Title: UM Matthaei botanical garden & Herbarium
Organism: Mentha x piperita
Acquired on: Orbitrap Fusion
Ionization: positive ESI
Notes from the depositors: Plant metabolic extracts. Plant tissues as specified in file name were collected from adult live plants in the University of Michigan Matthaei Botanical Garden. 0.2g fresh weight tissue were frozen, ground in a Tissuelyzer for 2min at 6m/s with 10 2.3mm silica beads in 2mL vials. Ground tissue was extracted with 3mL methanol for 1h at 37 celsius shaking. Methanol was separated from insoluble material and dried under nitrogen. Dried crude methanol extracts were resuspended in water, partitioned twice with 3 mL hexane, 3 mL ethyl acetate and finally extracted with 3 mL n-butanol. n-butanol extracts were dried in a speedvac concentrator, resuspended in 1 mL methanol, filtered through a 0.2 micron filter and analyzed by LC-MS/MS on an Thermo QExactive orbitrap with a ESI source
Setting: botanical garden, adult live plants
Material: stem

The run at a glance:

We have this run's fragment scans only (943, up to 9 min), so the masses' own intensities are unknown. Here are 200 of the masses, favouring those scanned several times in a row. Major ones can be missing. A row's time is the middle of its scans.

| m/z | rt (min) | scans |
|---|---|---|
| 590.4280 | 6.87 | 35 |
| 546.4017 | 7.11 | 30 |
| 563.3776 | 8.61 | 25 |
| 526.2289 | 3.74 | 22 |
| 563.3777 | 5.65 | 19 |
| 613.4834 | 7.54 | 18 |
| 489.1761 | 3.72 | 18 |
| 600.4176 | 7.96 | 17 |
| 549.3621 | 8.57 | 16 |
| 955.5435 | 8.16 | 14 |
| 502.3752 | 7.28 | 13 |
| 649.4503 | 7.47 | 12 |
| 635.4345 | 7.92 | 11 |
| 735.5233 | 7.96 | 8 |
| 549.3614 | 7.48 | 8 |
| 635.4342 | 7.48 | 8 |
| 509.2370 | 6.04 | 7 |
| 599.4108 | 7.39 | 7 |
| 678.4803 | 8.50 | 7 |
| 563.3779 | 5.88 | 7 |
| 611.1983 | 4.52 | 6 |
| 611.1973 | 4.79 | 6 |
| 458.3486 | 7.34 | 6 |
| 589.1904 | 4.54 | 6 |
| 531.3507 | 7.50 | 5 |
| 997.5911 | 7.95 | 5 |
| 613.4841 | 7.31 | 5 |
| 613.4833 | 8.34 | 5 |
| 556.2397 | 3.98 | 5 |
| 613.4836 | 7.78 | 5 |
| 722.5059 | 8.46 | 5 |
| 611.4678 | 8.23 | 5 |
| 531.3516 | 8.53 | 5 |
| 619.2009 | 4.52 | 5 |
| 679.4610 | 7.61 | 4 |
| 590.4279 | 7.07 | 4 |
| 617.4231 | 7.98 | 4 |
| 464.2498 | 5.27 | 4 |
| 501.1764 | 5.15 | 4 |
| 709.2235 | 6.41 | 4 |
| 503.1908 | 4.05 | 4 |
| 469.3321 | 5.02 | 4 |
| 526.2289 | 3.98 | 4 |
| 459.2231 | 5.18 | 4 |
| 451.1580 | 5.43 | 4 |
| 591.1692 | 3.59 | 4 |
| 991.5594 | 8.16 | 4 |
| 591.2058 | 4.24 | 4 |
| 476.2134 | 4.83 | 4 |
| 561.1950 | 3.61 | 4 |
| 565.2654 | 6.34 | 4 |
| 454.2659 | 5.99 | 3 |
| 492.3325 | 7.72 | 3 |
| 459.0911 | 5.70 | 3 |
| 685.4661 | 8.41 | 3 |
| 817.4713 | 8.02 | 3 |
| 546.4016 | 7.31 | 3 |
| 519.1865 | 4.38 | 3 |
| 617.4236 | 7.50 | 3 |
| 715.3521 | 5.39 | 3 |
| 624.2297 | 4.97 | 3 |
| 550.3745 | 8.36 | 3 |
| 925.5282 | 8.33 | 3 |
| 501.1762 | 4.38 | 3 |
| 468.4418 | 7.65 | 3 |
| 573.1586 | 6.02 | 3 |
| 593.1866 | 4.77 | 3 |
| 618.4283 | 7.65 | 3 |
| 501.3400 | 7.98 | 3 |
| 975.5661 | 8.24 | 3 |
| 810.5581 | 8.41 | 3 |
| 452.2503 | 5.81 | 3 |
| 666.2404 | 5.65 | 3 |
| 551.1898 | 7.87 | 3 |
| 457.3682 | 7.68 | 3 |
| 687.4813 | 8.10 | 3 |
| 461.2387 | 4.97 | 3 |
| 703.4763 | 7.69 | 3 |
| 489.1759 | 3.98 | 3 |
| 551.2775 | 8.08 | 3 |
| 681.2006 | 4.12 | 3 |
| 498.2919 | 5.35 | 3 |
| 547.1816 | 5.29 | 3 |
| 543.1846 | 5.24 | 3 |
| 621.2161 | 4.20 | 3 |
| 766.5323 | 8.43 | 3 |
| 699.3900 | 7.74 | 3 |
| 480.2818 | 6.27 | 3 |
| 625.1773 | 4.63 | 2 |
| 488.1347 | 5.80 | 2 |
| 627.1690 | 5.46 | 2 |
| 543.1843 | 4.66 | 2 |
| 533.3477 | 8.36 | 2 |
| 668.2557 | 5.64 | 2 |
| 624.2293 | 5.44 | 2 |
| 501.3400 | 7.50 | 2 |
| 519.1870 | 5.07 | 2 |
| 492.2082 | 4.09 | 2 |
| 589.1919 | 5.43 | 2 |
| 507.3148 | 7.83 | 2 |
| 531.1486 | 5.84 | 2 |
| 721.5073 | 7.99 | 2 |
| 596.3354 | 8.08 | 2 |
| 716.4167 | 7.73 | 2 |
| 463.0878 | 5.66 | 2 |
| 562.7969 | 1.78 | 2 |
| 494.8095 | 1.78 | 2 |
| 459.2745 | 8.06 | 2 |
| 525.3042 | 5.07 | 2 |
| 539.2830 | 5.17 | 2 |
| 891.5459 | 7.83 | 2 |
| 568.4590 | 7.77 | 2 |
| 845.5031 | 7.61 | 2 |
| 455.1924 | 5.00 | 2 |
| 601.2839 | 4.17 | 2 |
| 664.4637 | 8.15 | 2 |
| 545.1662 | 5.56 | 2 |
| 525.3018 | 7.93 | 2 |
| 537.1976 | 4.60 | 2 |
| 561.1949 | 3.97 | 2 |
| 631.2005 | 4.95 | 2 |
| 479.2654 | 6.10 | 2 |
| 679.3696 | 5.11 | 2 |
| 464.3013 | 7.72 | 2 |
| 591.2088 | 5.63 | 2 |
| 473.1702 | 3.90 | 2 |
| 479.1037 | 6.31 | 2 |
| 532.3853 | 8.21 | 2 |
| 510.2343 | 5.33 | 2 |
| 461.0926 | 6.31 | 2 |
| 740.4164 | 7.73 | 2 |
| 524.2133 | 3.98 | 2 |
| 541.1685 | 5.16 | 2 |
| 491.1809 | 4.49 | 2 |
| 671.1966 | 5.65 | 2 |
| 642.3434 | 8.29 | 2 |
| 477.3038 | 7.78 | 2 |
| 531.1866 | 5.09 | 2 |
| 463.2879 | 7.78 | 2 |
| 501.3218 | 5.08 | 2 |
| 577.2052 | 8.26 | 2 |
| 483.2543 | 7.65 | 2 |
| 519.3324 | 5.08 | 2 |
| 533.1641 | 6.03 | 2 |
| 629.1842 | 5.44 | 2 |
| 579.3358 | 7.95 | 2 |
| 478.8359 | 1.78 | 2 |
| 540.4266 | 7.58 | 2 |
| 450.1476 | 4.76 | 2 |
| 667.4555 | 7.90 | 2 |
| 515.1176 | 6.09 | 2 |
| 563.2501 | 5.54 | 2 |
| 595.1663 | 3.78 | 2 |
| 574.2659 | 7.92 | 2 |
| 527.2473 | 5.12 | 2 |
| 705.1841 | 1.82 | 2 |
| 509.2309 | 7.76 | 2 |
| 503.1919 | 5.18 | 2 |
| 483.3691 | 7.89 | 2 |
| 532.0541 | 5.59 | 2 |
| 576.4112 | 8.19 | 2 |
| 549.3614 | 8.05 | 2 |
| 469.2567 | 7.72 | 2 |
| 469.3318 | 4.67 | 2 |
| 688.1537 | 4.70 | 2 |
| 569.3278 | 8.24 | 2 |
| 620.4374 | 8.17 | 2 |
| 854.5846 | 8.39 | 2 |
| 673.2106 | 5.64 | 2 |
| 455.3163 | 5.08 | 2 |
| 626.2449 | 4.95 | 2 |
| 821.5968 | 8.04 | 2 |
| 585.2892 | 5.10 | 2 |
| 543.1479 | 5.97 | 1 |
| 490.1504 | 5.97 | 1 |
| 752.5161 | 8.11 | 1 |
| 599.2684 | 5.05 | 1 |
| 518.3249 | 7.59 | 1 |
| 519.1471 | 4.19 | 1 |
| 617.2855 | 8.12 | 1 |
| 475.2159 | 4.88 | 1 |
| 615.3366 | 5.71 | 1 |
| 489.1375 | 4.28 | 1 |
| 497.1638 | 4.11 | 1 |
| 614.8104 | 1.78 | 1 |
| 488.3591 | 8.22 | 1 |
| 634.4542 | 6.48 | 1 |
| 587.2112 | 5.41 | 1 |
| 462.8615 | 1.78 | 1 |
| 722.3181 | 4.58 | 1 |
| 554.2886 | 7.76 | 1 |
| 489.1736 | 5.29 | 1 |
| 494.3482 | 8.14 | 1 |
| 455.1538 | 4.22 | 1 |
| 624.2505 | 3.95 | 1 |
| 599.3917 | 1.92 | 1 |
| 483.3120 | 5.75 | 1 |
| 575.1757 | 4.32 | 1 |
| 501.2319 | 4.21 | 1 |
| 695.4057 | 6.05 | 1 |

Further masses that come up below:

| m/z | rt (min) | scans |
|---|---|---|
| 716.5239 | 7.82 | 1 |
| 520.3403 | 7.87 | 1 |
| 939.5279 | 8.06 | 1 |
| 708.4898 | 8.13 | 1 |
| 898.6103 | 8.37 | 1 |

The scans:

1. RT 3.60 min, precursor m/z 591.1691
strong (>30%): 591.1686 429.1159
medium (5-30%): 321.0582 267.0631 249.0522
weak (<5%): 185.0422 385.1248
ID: Tentatively O=C(OCc1ccccc1)c1c(OC2OC(CO)C(O)C(O)C2O)cccc1OC1OC(CO)C(O)C(O)C1O or a related isomer (C26H32O14, [M+Na]+). Class: Organooxygen compounds.
Candidates for C26H32O14 [M+Na]+, with the chance of each:
  0.23 O=C(OCc1ccccc1)c1c(OC2OC(CO)C(O)C(O)C2O)cccc1OC1OC(CO)C(O)C(O)C1O
  0.11 O=C(OCc1ccccc1)c1cccc(OC2OC(CO)C(O)C(O)C2O)c1OC1OC(CO)C(O)C(O)C1O
  0.66 none of these
Assigned peaks:
  185.0422 C6H10NaO5+
  249.0522 C14H10NaO3+
  267.0631 C14H12NaO4+
  321.0582 C13H14NaO8+
  429.1159 C20H22NaO9+
  591.1686 C26H32NaO14+ precursor

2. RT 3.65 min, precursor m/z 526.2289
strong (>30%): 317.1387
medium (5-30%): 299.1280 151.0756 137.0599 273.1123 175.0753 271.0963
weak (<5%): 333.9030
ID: Tentatively 4,7'-Epoxy-3'-methoxy-4',5,9,9'-lignanetetrol 9'-glucoside, COc1cc(C2Oc3c(O)cc(CCCO)cc3C2COC2OC(CO)C(O)C(O)C2O)ccc1O or a related isomer (C25H32O11, [M+NH4]+). Class: 2-arylbenzofuran flavonoids.
Candidates for C25H32O11 [M+NH4]+, with the chance of each:
  0.28 4,7'-Epoxy-3'-methoxy-4',5,9,9'-lignanetetrol 9'-glucoside, COc1cc(C2Oc3c(O)cc(CCCO)cc3C2COC2OC(CO)C(O)C(O)C2O)ccc1O
  0.04 Massonianoside D, COc1cc(C2Oc3c(O)cc(CCCO)cc3C2CO)ccc1OC1OC(CO)C(O)C(O)C1O
  0.68 none of these
Assigned peaks:
  137.0599 C8H9O2+
  151.0756 C9H11O2+
  175.0753 C11H11O2+
  271.0963 C16H15O4+
  273.1123 C16H17O4+
  299.1280 C18H19O4+
  317.1387 C18H21O5+

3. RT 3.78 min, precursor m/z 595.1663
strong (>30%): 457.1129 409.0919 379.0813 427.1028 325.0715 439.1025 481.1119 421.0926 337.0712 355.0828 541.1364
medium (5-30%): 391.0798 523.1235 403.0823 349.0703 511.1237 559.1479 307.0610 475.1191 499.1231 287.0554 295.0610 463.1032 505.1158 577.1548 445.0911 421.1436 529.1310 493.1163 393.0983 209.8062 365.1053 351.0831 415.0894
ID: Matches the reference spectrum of Vicenin 2. Formula C27H30O15, ion [M+H]+, structure O=c1cc(-c2ccc(O)cc2)oc2c(C3OC(CO)C(O)C(O)C3O)c(O)c(C3OC(CO)C(O)C(O)C3O)c(O)c12. Class: Phenylpropanoids and polyketides / Flavonoids.
Assigned peaks:
  287.0554 C15H11O6+
  295.0610 C17H11O5+
  307.0610 C18H11O5+
  325.0715 C18H13O6+
  337.0712 C19H13O6+
  355.0828 C19H15O7+
  427.1028 C22H19O9+
  457.1129 C23H21O10+
  463.1032 C25H19O9+
  499.1231 C25H23O11+
  511.1237 C26H23O11+
  523.1235 C27H23O11+
  541.1364 C27H25O12+

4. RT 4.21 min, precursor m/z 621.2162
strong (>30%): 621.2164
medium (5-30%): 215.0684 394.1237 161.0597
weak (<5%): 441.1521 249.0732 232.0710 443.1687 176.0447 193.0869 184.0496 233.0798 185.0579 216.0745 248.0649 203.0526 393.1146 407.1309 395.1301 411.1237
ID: Tentatively COc1cc(C(O)C(CO)Oc2c(OC)cc(C=CCOC3OC(CO)C(O)C(O)C3O)cc2OC)cc(OC)c1O or a related isomer (C28H38O14, [M+Na]+). Class: Lignan glycosides.
Assigned peaks:
  161.0597 C10H9O2+
  176.0447 C8H9NaO3+•
  184.0496 C10H9NaO2+•
  185.0579 C10H10NaO2+
  193.0869 C11H13O3+
  203.0526 C6H12NaO6+
  215.0684 C11H12NaO3+
  232.0710 C11H13NaO4+•
  233.0798 C11H14NaO4+
  249.0732 C11H14NaO5+
  394.1237 C17H23NaO9+•
  407.1309 C18H24NaO9+
  441.1521 C22H26NaO8+
  443.1687 C22H28NaO8+
  621.2164 C28H38NaO14+ precursor

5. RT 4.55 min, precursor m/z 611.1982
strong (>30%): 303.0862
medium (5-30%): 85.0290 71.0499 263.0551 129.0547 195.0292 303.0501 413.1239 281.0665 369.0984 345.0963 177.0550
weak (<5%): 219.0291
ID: Neutral formula C28H34O15 ([M+H]+); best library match Neohesperidin, SMILES COc1ccc(C2CC(=O)c3c(O)cc(OC4OC(CO)C(O)C(O)C4OC4OC(C)C(O)C(O)C4O)cc3O2)cc1O. Ambiguous: Hesperidin (COc1ccc(C2CC(=O)c3c(O)cc(OC4OC(COC5OC(C)C(O)C(O)C5O)C(O)C(O)C4O)cc3O2)cc1O) fits too. (Flavonoids).
Assigned peaks:
  71.0499 C4H7O+
  85.0290 C4H5O2+
  129.0547 C6H9O3+
  177.0550 C10H9O3+
  195.0292 C9H7O5+
  219.0291 C11H7O5+
  263.0551 C13H11O6+
  281.0665 C13H13O7+
  303.0862 C16H15O6+
  369.0984 C20H17O7+
  413.1239 C22H21O8+

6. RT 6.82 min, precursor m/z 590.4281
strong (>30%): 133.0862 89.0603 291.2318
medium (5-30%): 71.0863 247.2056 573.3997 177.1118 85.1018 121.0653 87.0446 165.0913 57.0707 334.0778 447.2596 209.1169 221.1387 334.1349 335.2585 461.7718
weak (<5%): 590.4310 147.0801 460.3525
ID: Tentatively CCCCCCCCCc1ccc(OCCOCCOCCOCCOCCOCCOCCOCCO)cc1 or a related isomer (C31H56O9, [M+NH4]+). Class: Phenol ethers.
Candidates for C31H56O9 [M+NH4]+, with the chance of each:
  0.42 CCCCCCCCCc1ccc(OCCOCCOCCOCCOCCOCCOCCOCCO)cc1
  0.07 CCCCCCC(C)(C)c1ccc(OCCOCCOCCOCCOCCOCCOCCOCCO)cc1
  0.03 CCC(C)CCC(CC)c1ccc(OCCOCCOCCOCCOCCOCCOCCOCCO)cc1
  0.48 none of these
Assigned peaks:
  57.0707 C4H9+
  71.0863 C5H11+
  85.1018 C6H13+
  87.0446 C4H7O2+
  121.0653 C8H9O+
  147.0801 C10H11O+
  165.0913 C10H13O2+
  209.1169 C12H17O3+
  247.2056 C17H27O+
  291.2318 C19H31O2+
  447.2596 C22H39O9+
  573.3997 C31H57O9+
  590.4310 C31H60NO9+ precursor

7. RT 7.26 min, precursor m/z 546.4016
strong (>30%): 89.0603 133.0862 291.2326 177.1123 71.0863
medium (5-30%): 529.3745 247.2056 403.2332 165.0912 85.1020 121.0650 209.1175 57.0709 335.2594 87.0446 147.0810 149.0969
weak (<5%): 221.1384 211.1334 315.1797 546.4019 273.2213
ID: Tentatively CCCCCCCCCc1ccc(OCCOCCOCCOCCOCCOCCOCCO)cc1 or a related isomer (C29H52O8, [M+NH4]+). Class: Benzene and substituted derivatives.
Candidates for C29H52O8 [M+NH4]+, with the chance of each:
  0.22 CCCCCCCCCc1ccc(OCCOCCOCCOCCOCCOCCOCCO)cc1
  0.18 CCCCCCC(C)(C)c1ccc(OCCOCCOCCOCCOCCOCCOCCO)cc1
  0.60 none of these
Assigned peaks:
  57.0709 C4H9+
  71.0863 C5H11+
  85.1020 C6H13+
  87.0446 C4H7O2+
  121.0650 C8H9O+
  147.0810 C10H11O+
  149.0969 C10H13O+
  165.0912 C10H13O2+
  209.1175 C12H17O3+
  211.1334 C12H19O3+
  247.2056 C17H27O+
  273.2213 C19H29O+
  291.2326 C19H31O2+
  403.2332 C20H35O8+
  529.3745 C29H53O8+
  546.4019 C29H56NO8+ precursor

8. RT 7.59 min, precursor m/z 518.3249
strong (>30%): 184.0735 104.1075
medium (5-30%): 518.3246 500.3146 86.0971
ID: Level 3: LPC 18:3 | C26H48NO7P | [M+H]+.
Assigned peaks:
  86.0971 C5H12N+
  104.1075 C5H14NO+
  184.0735 C5H15NO4P+
  500.3146 C26H47NO6P+
  518.3246 C26H49NO7P+ precursor

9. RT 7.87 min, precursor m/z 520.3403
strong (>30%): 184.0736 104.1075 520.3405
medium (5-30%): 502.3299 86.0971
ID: Level 3: LPC 18:2 | C26H50NO7P | [M+H]+. Double-bond position and branching are not determined.
Assigned peaks:
  86.0971 C5H12N+
  104.1075 C5H14NO+
  184.0736 C5H15NO4P+
  502.3299 C26H49NO6P+
  520.3405 C26H51NO7P+ precursor

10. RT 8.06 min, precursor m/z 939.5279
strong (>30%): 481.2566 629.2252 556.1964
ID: [2M+Na]+ of C27H38O6; best candidate, uncertain: CCCCOCCOCC(O)COc1ccc(C(C)(C)c2ccc(OCC3CO3)cc2)cc1. Class: Benzene and substituted derivatives. Another ion of the same compound would help confirm this.
Assigned peaks:
  481.2566 C27H38NaO6+
  556.1964 C29H32O11+•

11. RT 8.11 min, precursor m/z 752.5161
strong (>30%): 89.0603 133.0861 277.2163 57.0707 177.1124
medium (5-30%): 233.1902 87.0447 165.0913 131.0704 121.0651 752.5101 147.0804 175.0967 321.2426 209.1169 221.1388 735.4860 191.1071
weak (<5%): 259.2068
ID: Likely CC(C)(C)CC(C)(C)c1ccc(OCCOCCOCCOCCOCCOCCOCCOCCOCCOCCOCCOCCO)cc1 (C38H70O13, [M+NH4]+). Class: Benzene and substituted derivatives.
Candidates for C38H70O13 [M+NH4]+, with the chance of each:
  0.74 CC(C)(C)CC(C)(C)c1ccc(OCCOCCOCCOCCOCCOCCOCCOCCOCCOCCOCCOCCO)cc1
  0.04 CCCCCCCCc1ccc(OCCOCCOCCOCCOCCOCCOCCOCCOCCOCCOCCOCCO)cc1
  0.22 none of these
Assigned peaks:
  57.0707 C4H9+
  87.0447 C4H7O2+
  89.0603 C4H9O2+
  121.0651 C8H9O+
  131.0704 C6H11O3+
  133.0861 C6H13O3+
  147.0804 C10H11O+
  165.0913 C10H13O2+
  175.0967 C8H15O4+
  177.1124 C8H17O4+
  191.1071 C12H15O2+
  209.1169 C12H17O3+
  221.1388 C10H21O5+
  233.1902 C16H25O+
  259.2068 C18H27O+
  277.2163 C18H29O2+
  321.2426 C20H33O3+
  752.5101 C38H74NO13+ precursor

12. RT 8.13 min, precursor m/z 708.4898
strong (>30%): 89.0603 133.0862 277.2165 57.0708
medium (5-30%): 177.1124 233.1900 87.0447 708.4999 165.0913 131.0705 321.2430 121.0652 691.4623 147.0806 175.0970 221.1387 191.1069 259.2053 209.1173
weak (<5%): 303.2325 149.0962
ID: [M+NH4]+ of C36H66O12; best candidate, uncertain: Octoxynol-11, CC(C)(C)CC(C)(C)c1ccc(OCCOCCOCCOCCOCCOCCOCCOCCOCCOCCOCCO)cc1. Class: Benzene and substituted derivatives.
Candidates for C36H66O12 [M+NH4]+, with the chance of each:
  0.64 Octoxynol-11, CC(C)(C)CC(C)(C)c1ccc(OCCOCCOCCOCCOCCOCCOCCOCCOCCOCCOCCO)cc1
  0.03 CCCCCCCCc1ccc(OCCOCCOCCOCCOCCOCCOCCOCCOCCOCCOCCO)cc1
  0.33 none of these
Assigned peaks:
  57.0708 C4H9+
  87.0447 C4H7O2+
  89.0603 C4H9O2+
  121.0652 C8H9O+
  131.0705 C6H11O3+
  133.0862 C6H13O3+
  147.0806 C10H11O+
  149.0962 C10H13O+
  165.0913 C10H13O2+
  175.0970 C8H15O4+
  177.1124 C8H17O4+
  191.1069 C12H15O2+
  209.1173 C12H17O3+
  221.1387 C10H21O5+
  233.1900 C16H25O+
  259.2053 C18H27O+
  277.2165 C18H29O2+
  303.2325 C20H31O2+
  321.2430 C20H33O3+
  691.4623 C36H67O12+

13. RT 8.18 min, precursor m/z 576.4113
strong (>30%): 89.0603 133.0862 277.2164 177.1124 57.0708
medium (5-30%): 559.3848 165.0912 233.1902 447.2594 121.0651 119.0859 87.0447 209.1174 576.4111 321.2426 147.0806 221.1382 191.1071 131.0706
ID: [M+NH4]+ of C30H54O9; best candidate, uncertain: Anapoe-X-114, CC(C)(C)CC(C)(C)c1ccc(OCCOCCOCCOCCOCCOCCOCCOCCO)cc1.
Candidates for C30H54O9 [M+NH4]+, with the chance of each:
  0.54 Anapoe-X-114, CC(C)(C)CC(C)(C)c1ccc(OCCOCCOCCOCCOCCOCCOCCOCCO)cc1
  0.11 CCCCCCCCc1ccc(OCCOCCOCCOCCOCCOCCOCCOCCO)cc1
  0.35 none of these
Assigned peaks:
  57.0708 C4H9+
  87.0447 C4H7O2+
  89.0603 C4H9O2+
  119.0859 C9H11+
  121.0651 C8H9O+
  131.0706 C6H11O3+
  133.0862 C6H13O3+
  147.0806 C10H11O+
  165.0912 C10H13O2+
  177.1124 C8H17O4+
  191.1071 C12H15O2+
  209.1174 C12H17O3+
  221.1382 C10H21O5+
  233.1902 C16H25O+
  277.2164 C18H29O2+
  447.2594 C22H39O9+
  559.3848 C30H55O9+
  576.4111 C30H58NO9+ precursor

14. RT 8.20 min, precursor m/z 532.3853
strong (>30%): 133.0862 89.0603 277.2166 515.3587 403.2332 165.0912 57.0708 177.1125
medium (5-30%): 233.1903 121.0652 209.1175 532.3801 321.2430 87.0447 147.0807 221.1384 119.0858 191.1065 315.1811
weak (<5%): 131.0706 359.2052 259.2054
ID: Likely CC(C)(C)CC(C)(C)c1ccc(OCCOCCOCCOCCOCCOCCOCCO)cc1 (C28H50O8, [M+NH4]+). Class: Benzene and substituted derivatives.
Candidates for C28H50O8 [M+NH4]+, with the chance of each:
  0.79 CC(C)(C)CC(C)(C)c1ccc(OCCOCCOCCOCCOCCOCCOCCO)cc1
  0.21 none of these
Assigned peaks:
  57.0708 C4H9+
  87.0447 C4H7O2+
  119.0858 C9H11+
  121.0652 C8H9O+
  131.0706 C6H11O3+
  147.0807 C10H11O+
  165.0912 C10H13O2+
  191.1065 C12H15O2+
  209.1175 C12H17O3+
  233.1903 C16H25O+
  259.2054 C18H27O+
  277.2166 C18H29O2+
  315.1811 C16H27O6+
  403.2332 C20H35O8+
  515.3587 C28H51O8+
  532.3801 C28H54NO8+ precursor

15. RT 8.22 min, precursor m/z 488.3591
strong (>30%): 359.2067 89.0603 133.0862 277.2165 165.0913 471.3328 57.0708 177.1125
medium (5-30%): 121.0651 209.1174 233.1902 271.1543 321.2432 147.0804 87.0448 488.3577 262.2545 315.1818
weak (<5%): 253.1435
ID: Likely CC(C)(C)CC(C)(C)c1ccc(OCCOCCOCCOCCOCCOCCO)cc1 (C26H46O7, [M+NH4]+). Class: Benzene and substituted derivatives.
Candidates for C26H46O7 [M+NH4]+, with the chance of each:
  0.71 CC(C)(C)CC(C)(C)c1ccc(OCCOCCOCCOCCOCCOCCO)cc1
  0.29 none of these
Assigned peaks:
  57.0708 C4H9+
  87.0448 C4H7O2+
  121.0651 C8H9O+
  147.0804 C10H11O+
  165.0913 C10H13O2+
  209.1174 C12H17O3+
  233.1902 C16H25O+
  253.1435 C14H21O4+
  271.1543 C14H23O5+
  315.1818 C16H27O6+
  359.2067 C18H31O7+
  471.3328 C26H47O7+
  488.3577 C26H50NO7+ precursor

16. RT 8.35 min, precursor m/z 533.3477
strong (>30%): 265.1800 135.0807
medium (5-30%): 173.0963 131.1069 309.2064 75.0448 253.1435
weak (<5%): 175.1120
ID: Likely CCCCOCCOCC(O)COc1ccc(C(C)(C)c2ccc(OCC(O)COCCCC)cc2)cc1 (C31H48O7, [M+H]+). Class: Benzene and substituted derivatives.
Candidates for C31H48O7 [M+H]+, with the chance of each:
  0.74 CCCCOCCOCC(O)COc1ccc(C(C)(C)c2ccc(OCC(O)COCCCC)cc2)cc1
  0.26 none of these
Assigned peaks:
  75.0448 C3H7O2+
  131.1069 C7H15O2+
  135.0807 C9H11O+
  173.0963 C12H13O+
  175.1120 C12H15O+
  253.1435 C14H21O4+
  265.1800 C16H25O3+
  309.2064 C18H29O4+

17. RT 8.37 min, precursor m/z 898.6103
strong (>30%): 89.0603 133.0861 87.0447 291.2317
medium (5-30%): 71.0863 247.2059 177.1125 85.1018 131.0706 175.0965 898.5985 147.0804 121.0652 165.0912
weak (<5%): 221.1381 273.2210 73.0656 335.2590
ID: Tentatively CCCCCCCCCc1ccc(OCCOCCOCCOCCOCCOCCOCCOCCOCCOCCOCCOCCOCCOCCOCCO)cc1 or a related isomer (C45H84O16, [M+NH4]+).
Candidates for C45H84O16 [M+NH4]+, with the chance of each:
  0.39 CCCCCCCCCc1ccc(OCCOCCOCCOCCOCCOCCOCCOCCOCCOCCOCCOCCOCCOCCOCCO)cc1
  0.04 CCC(C)CCC(CC)c1ccc(OCCOCCOCCOCCOCCOCCOCCOCCOCCOCCOCCOCCOCCOCCOCCO)cc1
  0.57 none of these
Assigned peaks:
  71.0863 C5H11+
  73.0656 C4H9O+
  85.1018 C6H13+
  87.0447 C4H7O2+
  89.0603 C4H9O2+
  121.0652 C8H9O+
  131.0706 C6H11O3+
  133.0861 C6H13O3+
  147.0804 C10H11O+
  165.0912 C10H13O2+
  175.0965 C8H15O4+
  177.1125 C8H17O4+
  221.1381 C10H21O5+
  247.2059 C17H27O+
  273.2210 C19H29O+
  291.2317 C19H31O2+
  335.2590 C21H35O3+

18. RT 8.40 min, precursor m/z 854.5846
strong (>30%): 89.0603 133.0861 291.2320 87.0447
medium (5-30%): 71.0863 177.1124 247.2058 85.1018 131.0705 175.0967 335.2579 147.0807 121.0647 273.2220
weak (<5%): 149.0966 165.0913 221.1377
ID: Tentatively CCCCCCCCCc1ccc(OCCOCCOCCOCCOCCOCCOCCOCCOCCOCCOCCOCCOCCOCCO)cc1 or a related isomer (C43H80O15, [M+NH4]+). Class: Phenol ethers.
Candidates for C43H80O15 [M+NH4]+, with the chance of each:
  0.33 CCCCCCCCCc1ccc(OCCOCCOCCOCCOCCOCCOCCOCCOCCOCCOCCOCCOCCOCCO)cc1
  0.06 CCC(C)CCC(CC)c1ccc(OCCOCCOCCOCCOCCOCCOCCOCCOCCOCCOCCOCCOCCOCCO)cc1
  0.04 CCCCCCC(C)(C)c1ccc(OCCOCCOCCOCCOCCOCCOCCOCCOCCOCCOCCOCCOCCOCCO)cc1
  0.57 none of these
Assigned peaks:
  71.0863 C5H11+
  85.1018 C6H13+
  87.0447 C4H7O2+
  89.0603 C4H9O2+
  121.0647 C8H9O+
  131.0705 C6H11O3+
  133.0861 C6H13O3+
  147.0807 C10H11O+
  149.0966 C10H13O+
  165.0913 C10H13O2+
  175.0967 C8H15O4+
  177.1124 C8H17O4+
  247.2058 C17H27O+
  273.2220 C19H29O+
  291.2320 C19H31O2+
  335.2579 C21H35O3+

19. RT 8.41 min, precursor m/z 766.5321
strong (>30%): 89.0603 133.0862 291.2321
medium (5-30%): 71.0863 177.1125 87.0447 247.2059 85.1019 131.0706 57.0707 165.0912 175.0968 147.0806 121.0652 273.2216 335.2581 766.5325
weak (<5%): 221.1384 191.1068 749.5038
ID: Tentatively CCCCCCCCCc1ccc(OCCOCCOCCOCCOCCOCCOCCOCCOCCOCCOCCOCCO)cc1 or a related isomer (C39H72O13, [M+NH4]+).
Candidates for C39H72O13 [M+NH4]+, with the chance of each:
  0.33 CCCCCCCCCc1ccc(OCCOCCOCCOCCOCCOCCOCCOCCOCCOCCOCCOCCO)cc1
  0.04 CCCCCCC(C)(C)c1ccc(OCCOCCOCCOCCOCCOCCOCCOCCOCCOCCOCCOCCO)cc1
  0.63 none of these
Assigned peaks:
  57.0707 C4H9+
  71.0863 C5H11+
  85.1019 C6H13+
  87.0447 C4H7O2+
  89.0603 C4H9O2+
  121.0652 C8H9O+
  131.0706 C6H11O3+
  133.0862 C6H13O3+
  147.0806 C10H11O+
  165.0912 C10H13O2+
  175.0968 C8H15O4+
  177.1125 C8H17O4+
  191.1068 C12H15O2+
  221.1384 C10H21O5+
  247.2059 C17H27O+
  273.2216 C19H29O+
  291.2321 C19H31O2+
  335.2581 C21H35O3+
  749.5038 C39H73O13+
  766.5325 C39H76NO13+ precursor

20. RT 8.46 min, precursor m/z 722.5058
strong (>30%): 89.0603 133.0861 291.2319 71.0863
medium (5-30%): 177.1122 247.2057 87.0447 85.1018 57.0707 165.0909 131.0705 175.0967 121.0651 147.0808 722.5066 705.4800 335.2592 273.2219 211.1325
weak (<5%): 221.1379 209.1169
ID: Tentatively CCCCCCCCCc1ccc(OCCOCCOCCOCCOCCOCCOCCOCCOCCOCCOCCO)cc1 or a related isomer (C37H68O12, [M+NH4]+). Class: Phenol ethers.
Candidates for C37H68O12 [M+NH4]+, with the chance of each:
  0.37 CCCCCCCCCc1ccc(OCCOCCOCCOCCOCCOCCOCCOCCOCCOCCOCCO)cc1
  0.11 CCCCCCC(C)(C)c1ccc(OCCOCCOCCOCCOCCOCCOCCOCCOCCOCCOCCO)cc1
  0.06 CCC(C)CCC(CC)c1ccc(OCCOCCOCCOCCOCCOCCOCCOCCOCCOCCOCCO)cc1
  0.46 none of these
Assigned peaks:
  57.0707 C4H9+
  71.0863 C5H11+
  85.1018 C6H13+
  87.0447 C4H7O2+
  89.0603 C4H9O2+
  121.0651 C8H9O+
  131.0705 C6H11O3+
  133.0861 C6H13O3+
  147.0808 C10H11O+
  165.0909 C10H13O2+
  175.0967 C8H15O4+
  177.1122 C8H17O4+
  209.1169 C12H17O3+
  211.1325 C12H19O3+
  221.1379 C10H21O5+
  247.2057 C17H27O+
  273.2219 C19H29O+
  291.2319 C19H31O2+
  335.2592 C21H35O3+
  705.4800 C37H69O12+
  722.5066 C37H72NO12+ precursor

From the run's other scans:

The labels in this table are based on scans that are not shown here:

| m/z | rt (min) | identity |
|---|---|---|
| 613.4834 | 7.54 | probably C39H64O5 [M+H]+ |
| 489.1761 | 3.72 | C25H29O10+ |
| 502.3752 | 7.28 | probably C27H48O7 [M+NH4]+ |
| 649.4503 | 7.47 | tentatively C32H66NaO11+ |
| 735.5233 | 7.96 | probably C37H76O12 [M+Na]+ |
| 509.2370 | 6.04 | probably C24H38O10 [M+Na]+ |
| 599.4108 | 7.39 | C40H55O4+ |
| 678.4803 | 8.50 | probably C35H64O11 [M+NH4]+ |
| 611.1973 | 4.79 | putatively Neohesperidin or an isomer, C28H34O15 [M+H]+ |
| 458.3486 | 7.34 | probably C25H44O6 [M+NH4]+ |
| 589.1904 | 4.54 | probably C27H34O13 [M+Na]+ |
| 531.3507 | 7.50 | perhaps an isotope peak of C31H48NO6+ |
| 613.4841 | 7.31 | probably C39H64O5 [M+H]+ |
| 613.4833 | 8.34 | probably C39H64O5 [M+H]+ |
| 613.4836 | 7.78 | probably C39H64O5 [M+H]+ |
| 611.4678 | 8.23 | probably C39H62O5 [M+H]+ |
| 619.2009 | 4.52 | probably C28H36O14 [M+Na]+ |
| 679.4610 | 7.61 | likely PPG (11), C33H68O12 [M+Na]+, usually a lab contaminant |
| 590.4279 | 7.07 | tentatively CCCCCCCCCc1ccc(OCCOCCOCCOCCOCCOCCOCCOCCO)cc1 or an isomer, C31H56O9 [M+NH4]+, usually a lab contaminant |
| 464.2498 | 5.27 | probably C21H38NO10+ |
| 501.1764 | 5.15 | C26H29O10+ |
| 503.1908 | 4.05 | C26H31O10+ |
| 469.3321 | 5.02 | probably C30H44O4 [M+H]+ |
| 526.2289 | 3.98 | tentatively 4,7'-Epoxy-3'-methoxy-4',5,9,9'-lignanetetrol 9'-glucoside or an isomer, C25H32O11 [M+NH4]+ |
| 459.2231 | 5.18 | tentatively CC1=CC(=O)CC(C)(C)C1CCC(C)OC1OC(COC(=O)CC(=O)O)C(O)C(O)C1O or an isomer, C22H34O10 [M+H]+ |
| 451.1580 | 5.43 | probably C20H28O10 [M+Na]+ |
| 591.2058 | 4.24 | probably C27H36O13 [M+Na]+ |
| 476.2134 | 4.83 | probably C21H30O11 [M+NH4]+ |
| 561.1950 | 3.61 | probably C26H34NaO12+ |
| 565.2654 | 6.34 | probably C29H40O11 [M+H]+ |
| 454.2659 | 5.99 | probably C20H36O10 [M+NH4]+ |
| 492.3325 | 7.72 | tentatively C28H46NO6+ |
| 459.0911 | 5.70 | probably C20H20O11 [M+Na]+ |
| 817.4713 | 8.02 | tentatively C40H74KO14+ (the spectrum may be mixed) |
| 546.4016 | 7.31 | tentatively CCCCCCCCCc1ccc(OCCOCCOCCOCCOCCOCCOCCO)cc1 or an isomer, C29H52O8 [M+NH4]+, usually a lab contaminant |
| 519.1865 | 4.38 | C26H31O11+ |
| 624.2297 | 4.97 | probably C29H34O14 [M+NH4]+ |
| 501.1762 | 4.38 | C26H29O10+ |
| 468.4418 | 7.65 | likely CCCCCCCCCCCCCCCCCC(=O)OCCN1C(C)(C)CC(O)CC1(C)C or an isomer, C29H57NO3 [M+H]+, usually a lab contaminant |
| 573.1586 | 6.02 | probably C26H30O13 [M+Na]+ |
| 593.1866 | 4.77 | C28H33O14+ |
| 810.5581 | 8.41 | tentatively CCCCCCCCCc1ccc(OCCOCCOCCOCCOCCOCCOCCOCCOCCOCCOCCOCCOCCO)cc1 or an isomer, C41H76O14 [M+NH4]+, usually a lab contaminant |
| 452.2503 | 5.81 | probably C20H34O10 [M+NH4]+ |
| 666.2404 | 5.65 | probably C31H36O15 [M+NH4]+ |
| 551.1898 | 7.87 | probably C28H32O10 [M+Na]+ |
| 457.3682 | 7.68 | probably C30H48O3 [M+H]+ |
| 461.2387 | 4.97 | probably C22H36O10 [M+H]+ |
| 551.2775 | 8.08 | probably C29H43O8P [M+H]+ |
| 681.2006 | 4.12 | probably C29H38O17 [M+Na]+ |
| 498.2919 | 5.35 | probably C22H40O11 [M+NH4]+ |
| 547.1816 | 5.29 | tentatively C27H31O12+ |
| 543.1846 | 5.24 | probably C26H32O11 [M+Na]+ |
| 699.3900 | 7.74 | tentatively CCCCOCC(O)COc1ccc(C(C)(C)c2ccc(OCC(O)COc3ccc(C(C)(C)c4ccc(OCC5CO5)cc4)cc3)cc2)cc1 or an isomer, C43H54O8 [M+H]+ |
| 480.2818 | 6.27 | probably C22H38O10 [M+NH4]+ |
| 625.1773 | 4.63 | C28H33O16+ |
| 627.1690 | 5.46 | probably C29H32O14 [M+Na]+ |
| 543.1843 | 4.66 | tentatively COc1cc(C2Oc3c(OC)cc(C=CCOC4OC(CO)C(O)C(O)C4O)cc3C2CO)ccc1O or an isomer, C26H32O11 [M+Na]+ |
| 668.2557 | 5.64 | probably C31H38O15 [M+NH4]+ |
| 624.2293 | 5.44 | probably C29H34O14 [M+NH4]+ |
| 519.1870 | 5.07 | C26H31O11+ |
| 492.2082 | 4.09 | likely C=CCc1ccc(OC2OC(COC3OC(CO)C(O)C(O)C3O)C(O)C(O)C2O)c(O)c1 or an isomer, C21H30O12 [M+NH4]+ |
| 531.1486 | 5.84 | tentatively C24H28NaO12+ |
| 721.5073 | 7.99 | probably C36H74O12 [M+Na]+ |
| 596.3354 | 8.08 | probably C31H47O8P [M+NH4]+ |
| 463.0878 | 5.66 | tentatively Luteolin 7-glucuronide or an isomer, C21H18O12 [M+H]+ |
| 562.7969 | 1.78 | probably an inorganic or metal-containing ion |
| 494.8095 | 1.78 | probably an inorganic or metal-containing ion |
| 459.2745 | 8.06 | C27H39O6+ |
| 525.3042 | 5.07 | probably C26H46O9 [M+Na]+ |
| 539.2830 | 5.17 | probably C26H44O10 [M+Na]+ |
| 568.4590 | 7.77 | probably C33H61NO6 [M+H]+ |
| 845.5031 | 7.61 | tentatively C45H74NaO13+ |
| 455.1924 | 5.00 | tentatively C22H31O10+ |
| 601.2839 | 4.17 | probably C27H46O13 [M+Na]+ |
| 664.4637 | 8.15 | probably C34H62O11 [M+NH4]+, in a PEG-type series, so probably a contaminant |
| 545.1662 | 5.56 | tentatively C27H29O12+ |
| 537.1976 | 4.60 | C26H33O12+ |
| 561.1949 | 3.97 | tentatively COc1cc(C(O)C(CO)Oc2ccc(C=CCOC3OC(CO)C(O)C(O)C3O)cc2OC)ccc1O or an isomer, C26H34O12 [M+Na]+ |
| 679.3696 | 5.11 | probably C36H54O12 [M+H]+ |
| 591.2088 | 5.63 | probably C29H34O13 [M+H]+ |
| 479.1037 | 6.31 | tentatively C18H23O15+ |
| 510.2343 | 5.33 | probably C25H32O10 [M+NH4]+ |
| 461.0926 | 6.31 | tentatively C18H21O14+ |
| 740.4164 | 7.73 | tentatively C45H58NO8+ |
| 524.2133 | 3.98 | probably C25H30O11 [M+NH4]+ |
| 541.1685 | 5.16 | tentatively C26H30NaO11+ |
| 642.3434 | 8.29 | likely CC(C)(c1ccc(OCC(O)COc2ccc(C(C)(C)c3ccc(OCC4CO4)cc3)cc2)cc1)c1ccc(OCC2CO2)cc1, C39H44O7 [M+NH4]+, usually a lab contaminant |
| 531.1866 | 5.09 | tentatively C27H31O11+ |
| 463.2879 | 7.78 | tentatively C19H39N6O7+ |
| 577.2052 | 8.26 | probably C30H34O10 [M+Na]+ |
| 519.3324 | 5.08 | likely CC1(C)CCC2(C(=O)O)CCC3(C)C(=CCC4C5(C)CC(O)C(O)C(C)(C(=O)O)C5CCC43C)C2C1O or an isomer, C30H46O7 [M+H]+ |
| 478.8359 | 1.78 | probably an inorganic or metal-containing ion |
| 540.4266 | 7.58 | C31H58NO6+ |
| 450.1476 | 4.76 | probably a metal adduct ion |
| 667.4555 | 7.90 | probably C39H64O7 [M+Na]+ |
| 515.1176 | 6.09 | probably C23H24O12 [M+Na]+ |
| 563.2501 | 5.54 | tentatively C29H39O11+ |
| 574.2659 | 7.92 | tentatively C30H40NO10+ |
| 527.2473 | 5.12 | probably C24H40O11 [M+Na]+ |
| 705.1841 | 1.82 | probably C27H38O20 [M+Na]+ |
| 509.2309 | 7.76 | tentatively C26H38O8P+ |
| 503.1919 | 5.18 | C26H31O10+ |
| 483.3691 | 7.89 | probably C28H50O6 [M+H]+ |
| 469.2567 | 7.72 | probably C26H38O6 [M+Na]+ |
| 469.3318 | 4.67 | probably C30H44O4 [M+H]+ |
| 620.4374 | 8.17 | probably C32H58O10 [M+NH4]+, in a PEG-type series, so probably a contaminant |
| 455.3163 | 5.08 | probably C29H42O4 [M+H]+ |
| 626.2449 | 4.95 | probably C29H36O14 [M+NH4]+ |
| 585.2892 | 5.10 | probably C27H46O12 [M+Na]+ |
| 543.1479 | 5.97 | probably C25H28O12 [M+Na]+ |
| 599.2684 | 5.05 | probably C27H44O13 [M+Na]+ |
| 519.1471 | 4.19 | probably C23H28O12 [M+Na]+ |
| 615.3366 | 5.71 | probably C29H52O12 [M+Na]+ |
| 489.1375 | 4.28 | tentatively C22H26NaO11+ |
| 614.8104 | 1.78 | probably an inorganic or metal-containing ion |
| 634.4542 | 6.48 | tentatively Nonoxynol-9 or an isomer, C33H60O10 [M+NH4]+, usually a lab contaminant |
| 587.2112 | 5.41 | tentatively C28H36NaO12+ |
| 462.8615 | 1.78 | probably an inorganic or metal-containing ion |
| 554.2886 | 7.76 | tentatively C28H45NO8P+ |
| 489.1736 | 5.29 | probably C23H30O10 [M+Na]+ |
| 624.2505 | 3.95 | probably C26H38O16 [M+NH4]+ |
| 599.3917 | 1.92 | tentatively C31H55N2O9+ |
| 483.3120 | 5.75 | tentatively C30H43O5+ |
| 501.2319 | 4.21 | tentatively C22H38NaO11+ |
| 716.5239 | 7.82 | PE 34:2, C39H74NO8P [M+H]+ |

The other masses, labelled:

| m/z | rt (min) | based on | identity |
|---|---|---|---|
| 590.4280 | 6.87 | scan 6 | tentatively CCCCCCCCCc1ccc(OCCOCCOCCOCCOCCOCCOCCOCCO)cc1 or an isomer, C31H56O9 [M+NH4]+, usually a lab contaminant |
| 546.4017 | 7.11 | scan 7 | tentatively CCCCCCCCCc1ccc(OCCOCCOCCOCCOCCOCCOCCO)cc1 or an isomer, C29H52O8 [M+NH4]+, usually a lab contaminant |
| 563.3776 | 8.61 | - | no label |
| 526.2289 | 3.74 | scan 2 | tentatively 4,7'-Epoxy-3'-methoxy-4',5,9,9'-lignanetetrol 9'-glucoside or an isomer, C25H32O11 [M+NH4]+ |
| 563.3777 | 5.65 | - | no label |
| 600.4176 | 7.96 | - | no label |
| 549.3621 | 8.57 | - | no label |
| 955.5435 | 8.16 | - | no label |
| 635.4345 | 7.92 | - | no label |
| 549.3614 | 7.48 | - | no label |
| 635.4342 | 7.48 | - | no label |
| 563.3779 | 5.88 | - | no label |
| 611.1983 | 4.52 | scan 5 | putatively Neohesperidin or an isomer, C28H34O15 [M+H]+ |
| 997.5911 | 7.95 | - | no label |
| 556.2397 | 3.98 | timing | probably [M+NH4]+ of the molecule that gives 561.1949 (C26H34O12) |
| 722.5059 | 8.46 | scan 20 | tentatively CCCCCCCCCc1ccc(OCCOCCOCCOCCOCCOCCOCCOCCOCCOCCOCCO)cc1 or an isomer, C37H68O12 [M+NH4]+, usually a lab contaminant |
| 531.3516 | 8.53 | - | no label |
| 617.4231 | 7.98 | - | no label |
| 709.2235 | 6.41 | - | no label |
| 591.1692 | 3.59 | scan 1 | tentatively O=C(OCc1ccccc1)c1c(OC2OC(CO)C(O)C(O)C2O)cccc1OC1OC(CO)C(O)C(O)C1O or an isomer, C26H32O14 [M+Na]+ |
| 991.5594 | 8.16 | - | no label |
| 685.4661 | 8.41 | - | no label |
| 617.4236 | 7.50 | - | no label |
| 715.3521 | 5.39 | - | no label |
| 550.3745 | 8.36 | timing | probably [M+NH4]+ of the molecule that gives 533.3477 (C31H48O7), usually a lab contaminant |
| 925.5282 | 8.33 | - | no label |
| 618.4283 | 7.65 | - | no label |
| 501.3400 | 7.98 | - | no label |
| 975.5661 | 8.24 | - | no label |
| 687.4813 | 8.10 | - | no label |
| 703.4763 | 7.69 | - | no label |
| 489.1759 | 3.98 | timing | probably [M+H-H2O]+ of the molecule that gives 524.2133 (C25H30O11) |
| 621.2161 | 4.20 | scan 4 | tentatively COc1cc(C(O)C(CO)Oc2c(OC)cc(C=CCOC3OC(CO)C(O)C(O)C3O)cc2OC)cc(OC)c1O or an isomer, C28H38O14 [M+Na]+ |
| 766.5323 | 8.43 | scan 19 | tentatively CCCCCCCCCc1ccc(OCCOCCOCCOCCOCCOCCOCCOCCOCCOCCOCCOCCO)cc1 or an isomer, C39H72O13 [M+NH4]+, usually a lab contaminant |
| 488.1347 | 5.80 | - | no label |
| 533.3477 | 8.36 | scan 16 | likely CCCCOCCOCC(O)COc1ccc(C(C)(C)c2ccc(OCC(O)COCCCC)cc2)cc1, C31H48O7 [M+H]+, usually a lab contaminant |
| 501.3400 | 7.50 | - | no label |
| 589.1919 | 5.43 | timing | probably [M+H-H2O]+ of the molecule that gives 624.2293 (C29H34O14) |
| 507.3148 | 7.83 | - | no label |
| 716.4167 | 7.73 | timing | probably [M+NH4]+ of the molecule that gives 699.3900 (C43H54O8) |
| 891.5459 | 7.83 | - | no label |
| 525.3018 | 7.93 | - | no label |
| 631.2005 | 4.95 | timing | probably [M+Na]+ of the molecule that gives 626.2449 (C29H36O14) |
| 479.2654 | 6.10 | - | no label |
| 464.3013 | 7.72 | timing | probably [M+NH4]+ of the molecule that gives 469.2567 (C26H38O6) |
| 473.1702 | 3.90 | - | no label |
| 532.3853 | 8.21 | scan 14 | likely CC(C)(C)CC(C)(C)c1ccc(OCCOCCOCCOCCOCCOCCOCCO)cc1, C28H50O8 [M+NH4]+, usually a lab contaminant |
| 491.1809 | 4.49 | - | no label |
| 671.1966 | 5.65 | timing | probably [M+Na]+ of the molecule that gives 666.2404 (C31H36O15) |
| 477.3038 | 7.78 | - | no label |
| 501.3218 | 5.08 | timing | probably [M+H-H2O]+ of the molecule that gives 519.3324 (C30H46O7) |
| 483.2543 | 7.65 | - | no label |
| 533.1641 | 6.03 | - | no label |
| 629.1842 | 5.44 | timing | probably [M+Na]+ of the molecule that gives 624.2293 (C29H34O14) |
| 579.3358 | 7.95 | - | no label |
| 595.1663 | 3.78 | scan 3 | putatively Vicenin 2, C27H30O15 [M+H]+ |
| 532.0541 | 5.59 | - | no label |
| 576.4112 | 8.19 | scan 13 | tentatively Anapoe-X-114, C30H54O9 [M+NH4]+, usually a lab contaminant |
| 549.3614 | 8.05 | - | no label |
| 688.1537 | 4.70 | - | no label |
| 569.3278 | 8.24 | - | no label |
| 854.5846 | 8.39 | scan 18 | tentatively CCCCCCCCCc1ccc(OCCOCCOCCOCCOCCOCCOCCOCCOCCOCCOCCOCCOCCOCCO)cc1 or an isomer, C43H80O15 [M+NH4]+, usually a lab contaminant |
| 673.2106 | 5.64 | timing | probably [M+Na]+ of the molecule that gives 668.2557 (C31H38O15) |
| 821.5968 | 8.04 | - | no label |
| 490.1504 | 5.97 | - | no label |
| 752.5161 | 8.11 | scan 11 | likely CC(C)(C)CC(C)(C)c1ccc(OCCOCCOCCOCCOCCOCCOCCOCCOCCOCCOCCOCCO)cc1, C38H70O13 [M+NH4]+, usually a lab contaminant |
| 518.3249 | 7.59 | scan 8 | LPC 18:3, C26H48NO7P [M+H]+ |
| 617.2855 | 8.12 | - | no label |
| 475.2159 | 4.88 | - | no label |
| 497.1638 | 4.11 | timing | probably [M+Na]+ of the molecule that gives 492.2082 (C21H30O12) |
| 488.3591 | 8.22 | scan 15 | likely CC(C)(C)CC(C)(C)c1ccc(OCCOCCOCCOCCOCCOCCO)cc1, C26H46O7 [M+NH4]+, usually a lab contaminant |
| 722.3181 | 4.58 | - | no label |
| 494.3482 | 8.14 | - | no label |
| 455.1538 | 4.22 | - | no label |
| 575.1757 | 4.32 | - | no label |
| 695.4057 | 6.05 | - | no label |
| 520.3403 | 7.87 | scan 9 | LPC 18:2, C26H50NO7P [M+H]+ |
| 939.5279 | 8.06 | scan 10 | tentatively CCCCOCCOCC(O)COc1ccc(C(C)(C)c2ccc(OCC3CO3)cc2)cc1, C27H38O6 [2M+Na]+, usually a lab contaminant |
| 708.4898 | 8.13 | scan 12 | tentatively Octoxynol-11, C36H66O12 [M+NH4]+, usually a lab contaminant |
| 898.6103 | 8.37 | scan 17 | tentatively CCCCCCCCCc1ccc(OCCOCCOCCOCCOCCOCCOCCOCCOCCOCCOCCOCCOCCOCCOCCO)cc1 or an isomer, C45H84O16 [M+NH4]+, usually a lab contaminant |

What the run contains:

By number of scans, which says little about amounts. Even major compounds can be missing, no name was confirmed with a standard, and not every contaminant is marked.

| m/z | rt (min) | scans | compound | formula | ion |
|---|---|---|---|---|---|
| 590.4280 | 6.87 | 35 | tentatively CCCCCCCCCc1ccc(OCCOCCOCCOCCOCCOCCOCCOCCO)cc1 or an isomer, usually a lab contaminant | C31H56O9 | [M+NH4]+ |
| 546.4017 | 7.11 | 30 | tentatively CCCCCCCCCc1ccc(OCCOCCOCCOCCOCCOCCOCCO)cc1 or an isomer, usually a lab contaminant | C29H52O8 | [M+NH4]+ |
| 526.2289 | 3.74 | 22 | tentatively 4,7'-Epoxy-3'-methoxy-4',5,9,9'-lignanetetrol 9'-glucoside or an isomer | C25H32O11 | [M+NH4]+ |
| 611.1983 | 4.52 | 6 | putatively Neohesperidin or an isomer | C28H34O15 | [M+H]+ |
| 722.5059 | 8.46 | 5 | tentatively CCCCCCCCCc1ccc(OCCOCCOCCOCCOCCOCCOCCOCCOCCOCCOCCO)cc1 or an isomer, usually a lab contaminant | C37H68O12 | [M+NH4]+ |
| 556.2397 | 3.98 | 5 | tentatively COc1cc(C(O)C(CO)Oc2ccc(C=CCOC3OC(CO)C(O)C(O)C3O)cc2OC)ccc1O or an isomer | C26H34O12 | probably [M+NH4]+ |
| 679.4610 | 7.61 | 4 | likely PPG (11), usually a lab contaminant | C33H68O12 | [M+Na]+ |
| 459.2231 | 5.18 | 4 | tentatively CC1=CC(=O)CC(C)(C)C1CCC(C)OC1OC(COC(=O)CC(=O)O)C(O)C(O)C1O or an isomer | C22H34O10 | [M+H]+ |
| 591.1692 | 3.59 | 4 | tentatively O=C(OCc1ccccc1)c1c(OC2OC(CO)C(O)C(O)C2O)cccc1OC1OC(CO)C(O)C(O)C1O or an isomer | C26H32O14 | [M+Na]+ |
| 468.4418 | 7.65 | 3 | likely CCCCCCCCCCCCCCCCCC(=O)OCCN1C(C)(C)CC(O)CC1(C)C or an isomer, usually a lab contaminant | C29H57NO3 | [M+H]+ |
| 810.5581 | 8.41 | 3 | tentatively CCCCCCCCCc1ccc(OCCOCCOCCOCCOCCOCCOCCOCCOCCOCCOCCOCCOCCO)cc1 or an isomer, usually a lab contaminant | C41H76O14 | [M+NH4]+ |
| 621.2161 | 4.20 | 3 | tentatively COc1cc(C(O)C(CO)Oc2c(OC)cc(C=CCOC3OC(CO)C(O)C(O)C3O)cc2OC)cc(OC)c1O or an isomer | C28H38O14 | [M+Na]+ |
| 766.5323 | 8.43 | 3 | tentatively CCCCCCCCCc1ccc(OCCOCCOCCOCCOCCOCCOCCOCCOCCOCCOCCOCCO)cc1 or an isomer, usually a lab contaminant | C39H72O13 | [M+NH4]+ |
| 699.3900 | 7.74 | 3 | tentatively CCCCOCC(O)COc1ccc(C(C)(C)c2ccc(OCC(O)COc3ccc(C(C)(C)c4ccc(OCC5CO5)cc4)cc3)cc2)cc1 or an isomer | C43H54O8 | [M+H]+ |
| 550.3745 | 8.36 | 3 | likely CCCCOCCOCC(O)COc1ccc(C(C)(C)c2ccc(OCC(O)COCCCC)cc2)cc1, usually a lab contaminant | C31H48O7 | probably [M+NH4]+ |
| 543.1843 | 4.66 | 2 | tentatively COc1cc(C2Oc3c(OC)cc(C=CCOC4OC(CO)C(O)C(O)C4O)cc3C2CO)ccc1O or an isomer | C26H32O11 | [M+Na]+ |
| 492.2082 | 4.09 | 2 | likely C=CCc1ccc(OC2OC(COC3OC(CO)C(O)C(O)C3O)C(O)C(O)C2O)c(O)c1 or an isomer | C21H30O12 | [M+NH4]+ |
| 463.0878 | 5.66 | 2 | tentatively Luteolin 7-glucuronide or an isomer | C21H18O12 | [M+H]+ |
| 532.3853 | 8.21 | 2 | likely CC(C)(C)CC(C)(C)c1ccc(OCCOCCOCCOCCOCCOCCOCCO)cc1, usually a lab contaminant | C28H50O8 | [M+NH4]+ |
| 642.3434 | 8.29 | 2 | likely CC(C)(c1ccc(OCC(O)COc2ccc(C(C)(C)c3ccc(OCC4CO4)cc3)cc2)cc1)c1ccc(OCC2CO2)cc1, usually a lab contaminant | C39H44O7 | [M+NH4]+ |
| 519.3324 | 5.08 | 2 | likely CC1(C)CCC2(C(=O)O)CCC3(C)C(=CCC4C5(C)CC(O)C(O)C(C)(C(=O)O)C5CCC43C)C2C1O or an isomer | C30H46O7 | [M+H]+ |
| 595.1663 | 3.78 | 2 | putatively Vicenin 2 | C27H30O15 | [M+H]+ |
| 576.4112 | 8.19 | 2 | tentatively Anapoe-X-114, usually a lab contaminant | C30H54O9 | [M+NH4]+ |
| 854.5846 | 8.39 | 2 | tentatively CCCCCCCCCc1ccc(OCCOCCOCCOCCOCCOCCOCCOCCOCCOCCOCCOCCOCCOCCO)cc1 or an isomer, usually a lab contaminant | C43H80O15 | [M+NH4]+ |
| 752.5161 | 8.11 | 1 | likely CC(C)(C)CC(C)(C)c1ccc(OCCOCCOCCOCCOCCOCCOCCOCCOCCOCCOCCOCCO)cc1, usually a lab contaminant | C38H70O13 | [M+NH4]+ |
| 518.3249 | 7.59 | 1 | LPC 18:3 | C26H48NO7P | [M+H]+ |
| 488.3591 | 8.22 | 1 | likely CC(C)(C)CC(C)(C)c1ccc(OCCOCCOCCOCCOCCOCCO)cc1, usually a lab contaminant | C26H46O7 | [M+NH4]+ |
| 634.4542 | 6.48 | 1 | tentatively Nonoxynol-9 or an isomer, usually a lab contaminant | C33H60O10 | [M+NH4]+ |
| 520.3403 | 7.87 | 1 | LPC 18:2 | C26H50NO7P | [M+H]+ |
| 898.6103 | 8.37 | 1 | tentatively CCCCCCCCCc1ccc(OCCOCCOCCOCCOCCOCCOCCOCCOCCOCCOCCOCCOCCOCCOCCO)cc1 or an isomer, usually a lab contaminant | C45H84O16 | [M+NH4]+ |
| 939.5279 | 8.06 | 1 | tentatively CCCCOCCOCC(O)COc1ccc(C(C)(C)c2ccc(OCC3CO3)cc2)cc1, usually a lab contaminant | C27H38O6 | [2M+Na]+ |
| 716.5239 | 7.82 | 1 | PE 34:2 | C39H74NO8P | [M+H]+ |
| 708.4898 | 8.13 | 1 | tentatively Octoxynol-11, usually a lab contaminant | C36H66O12 | [M+NH4]+ |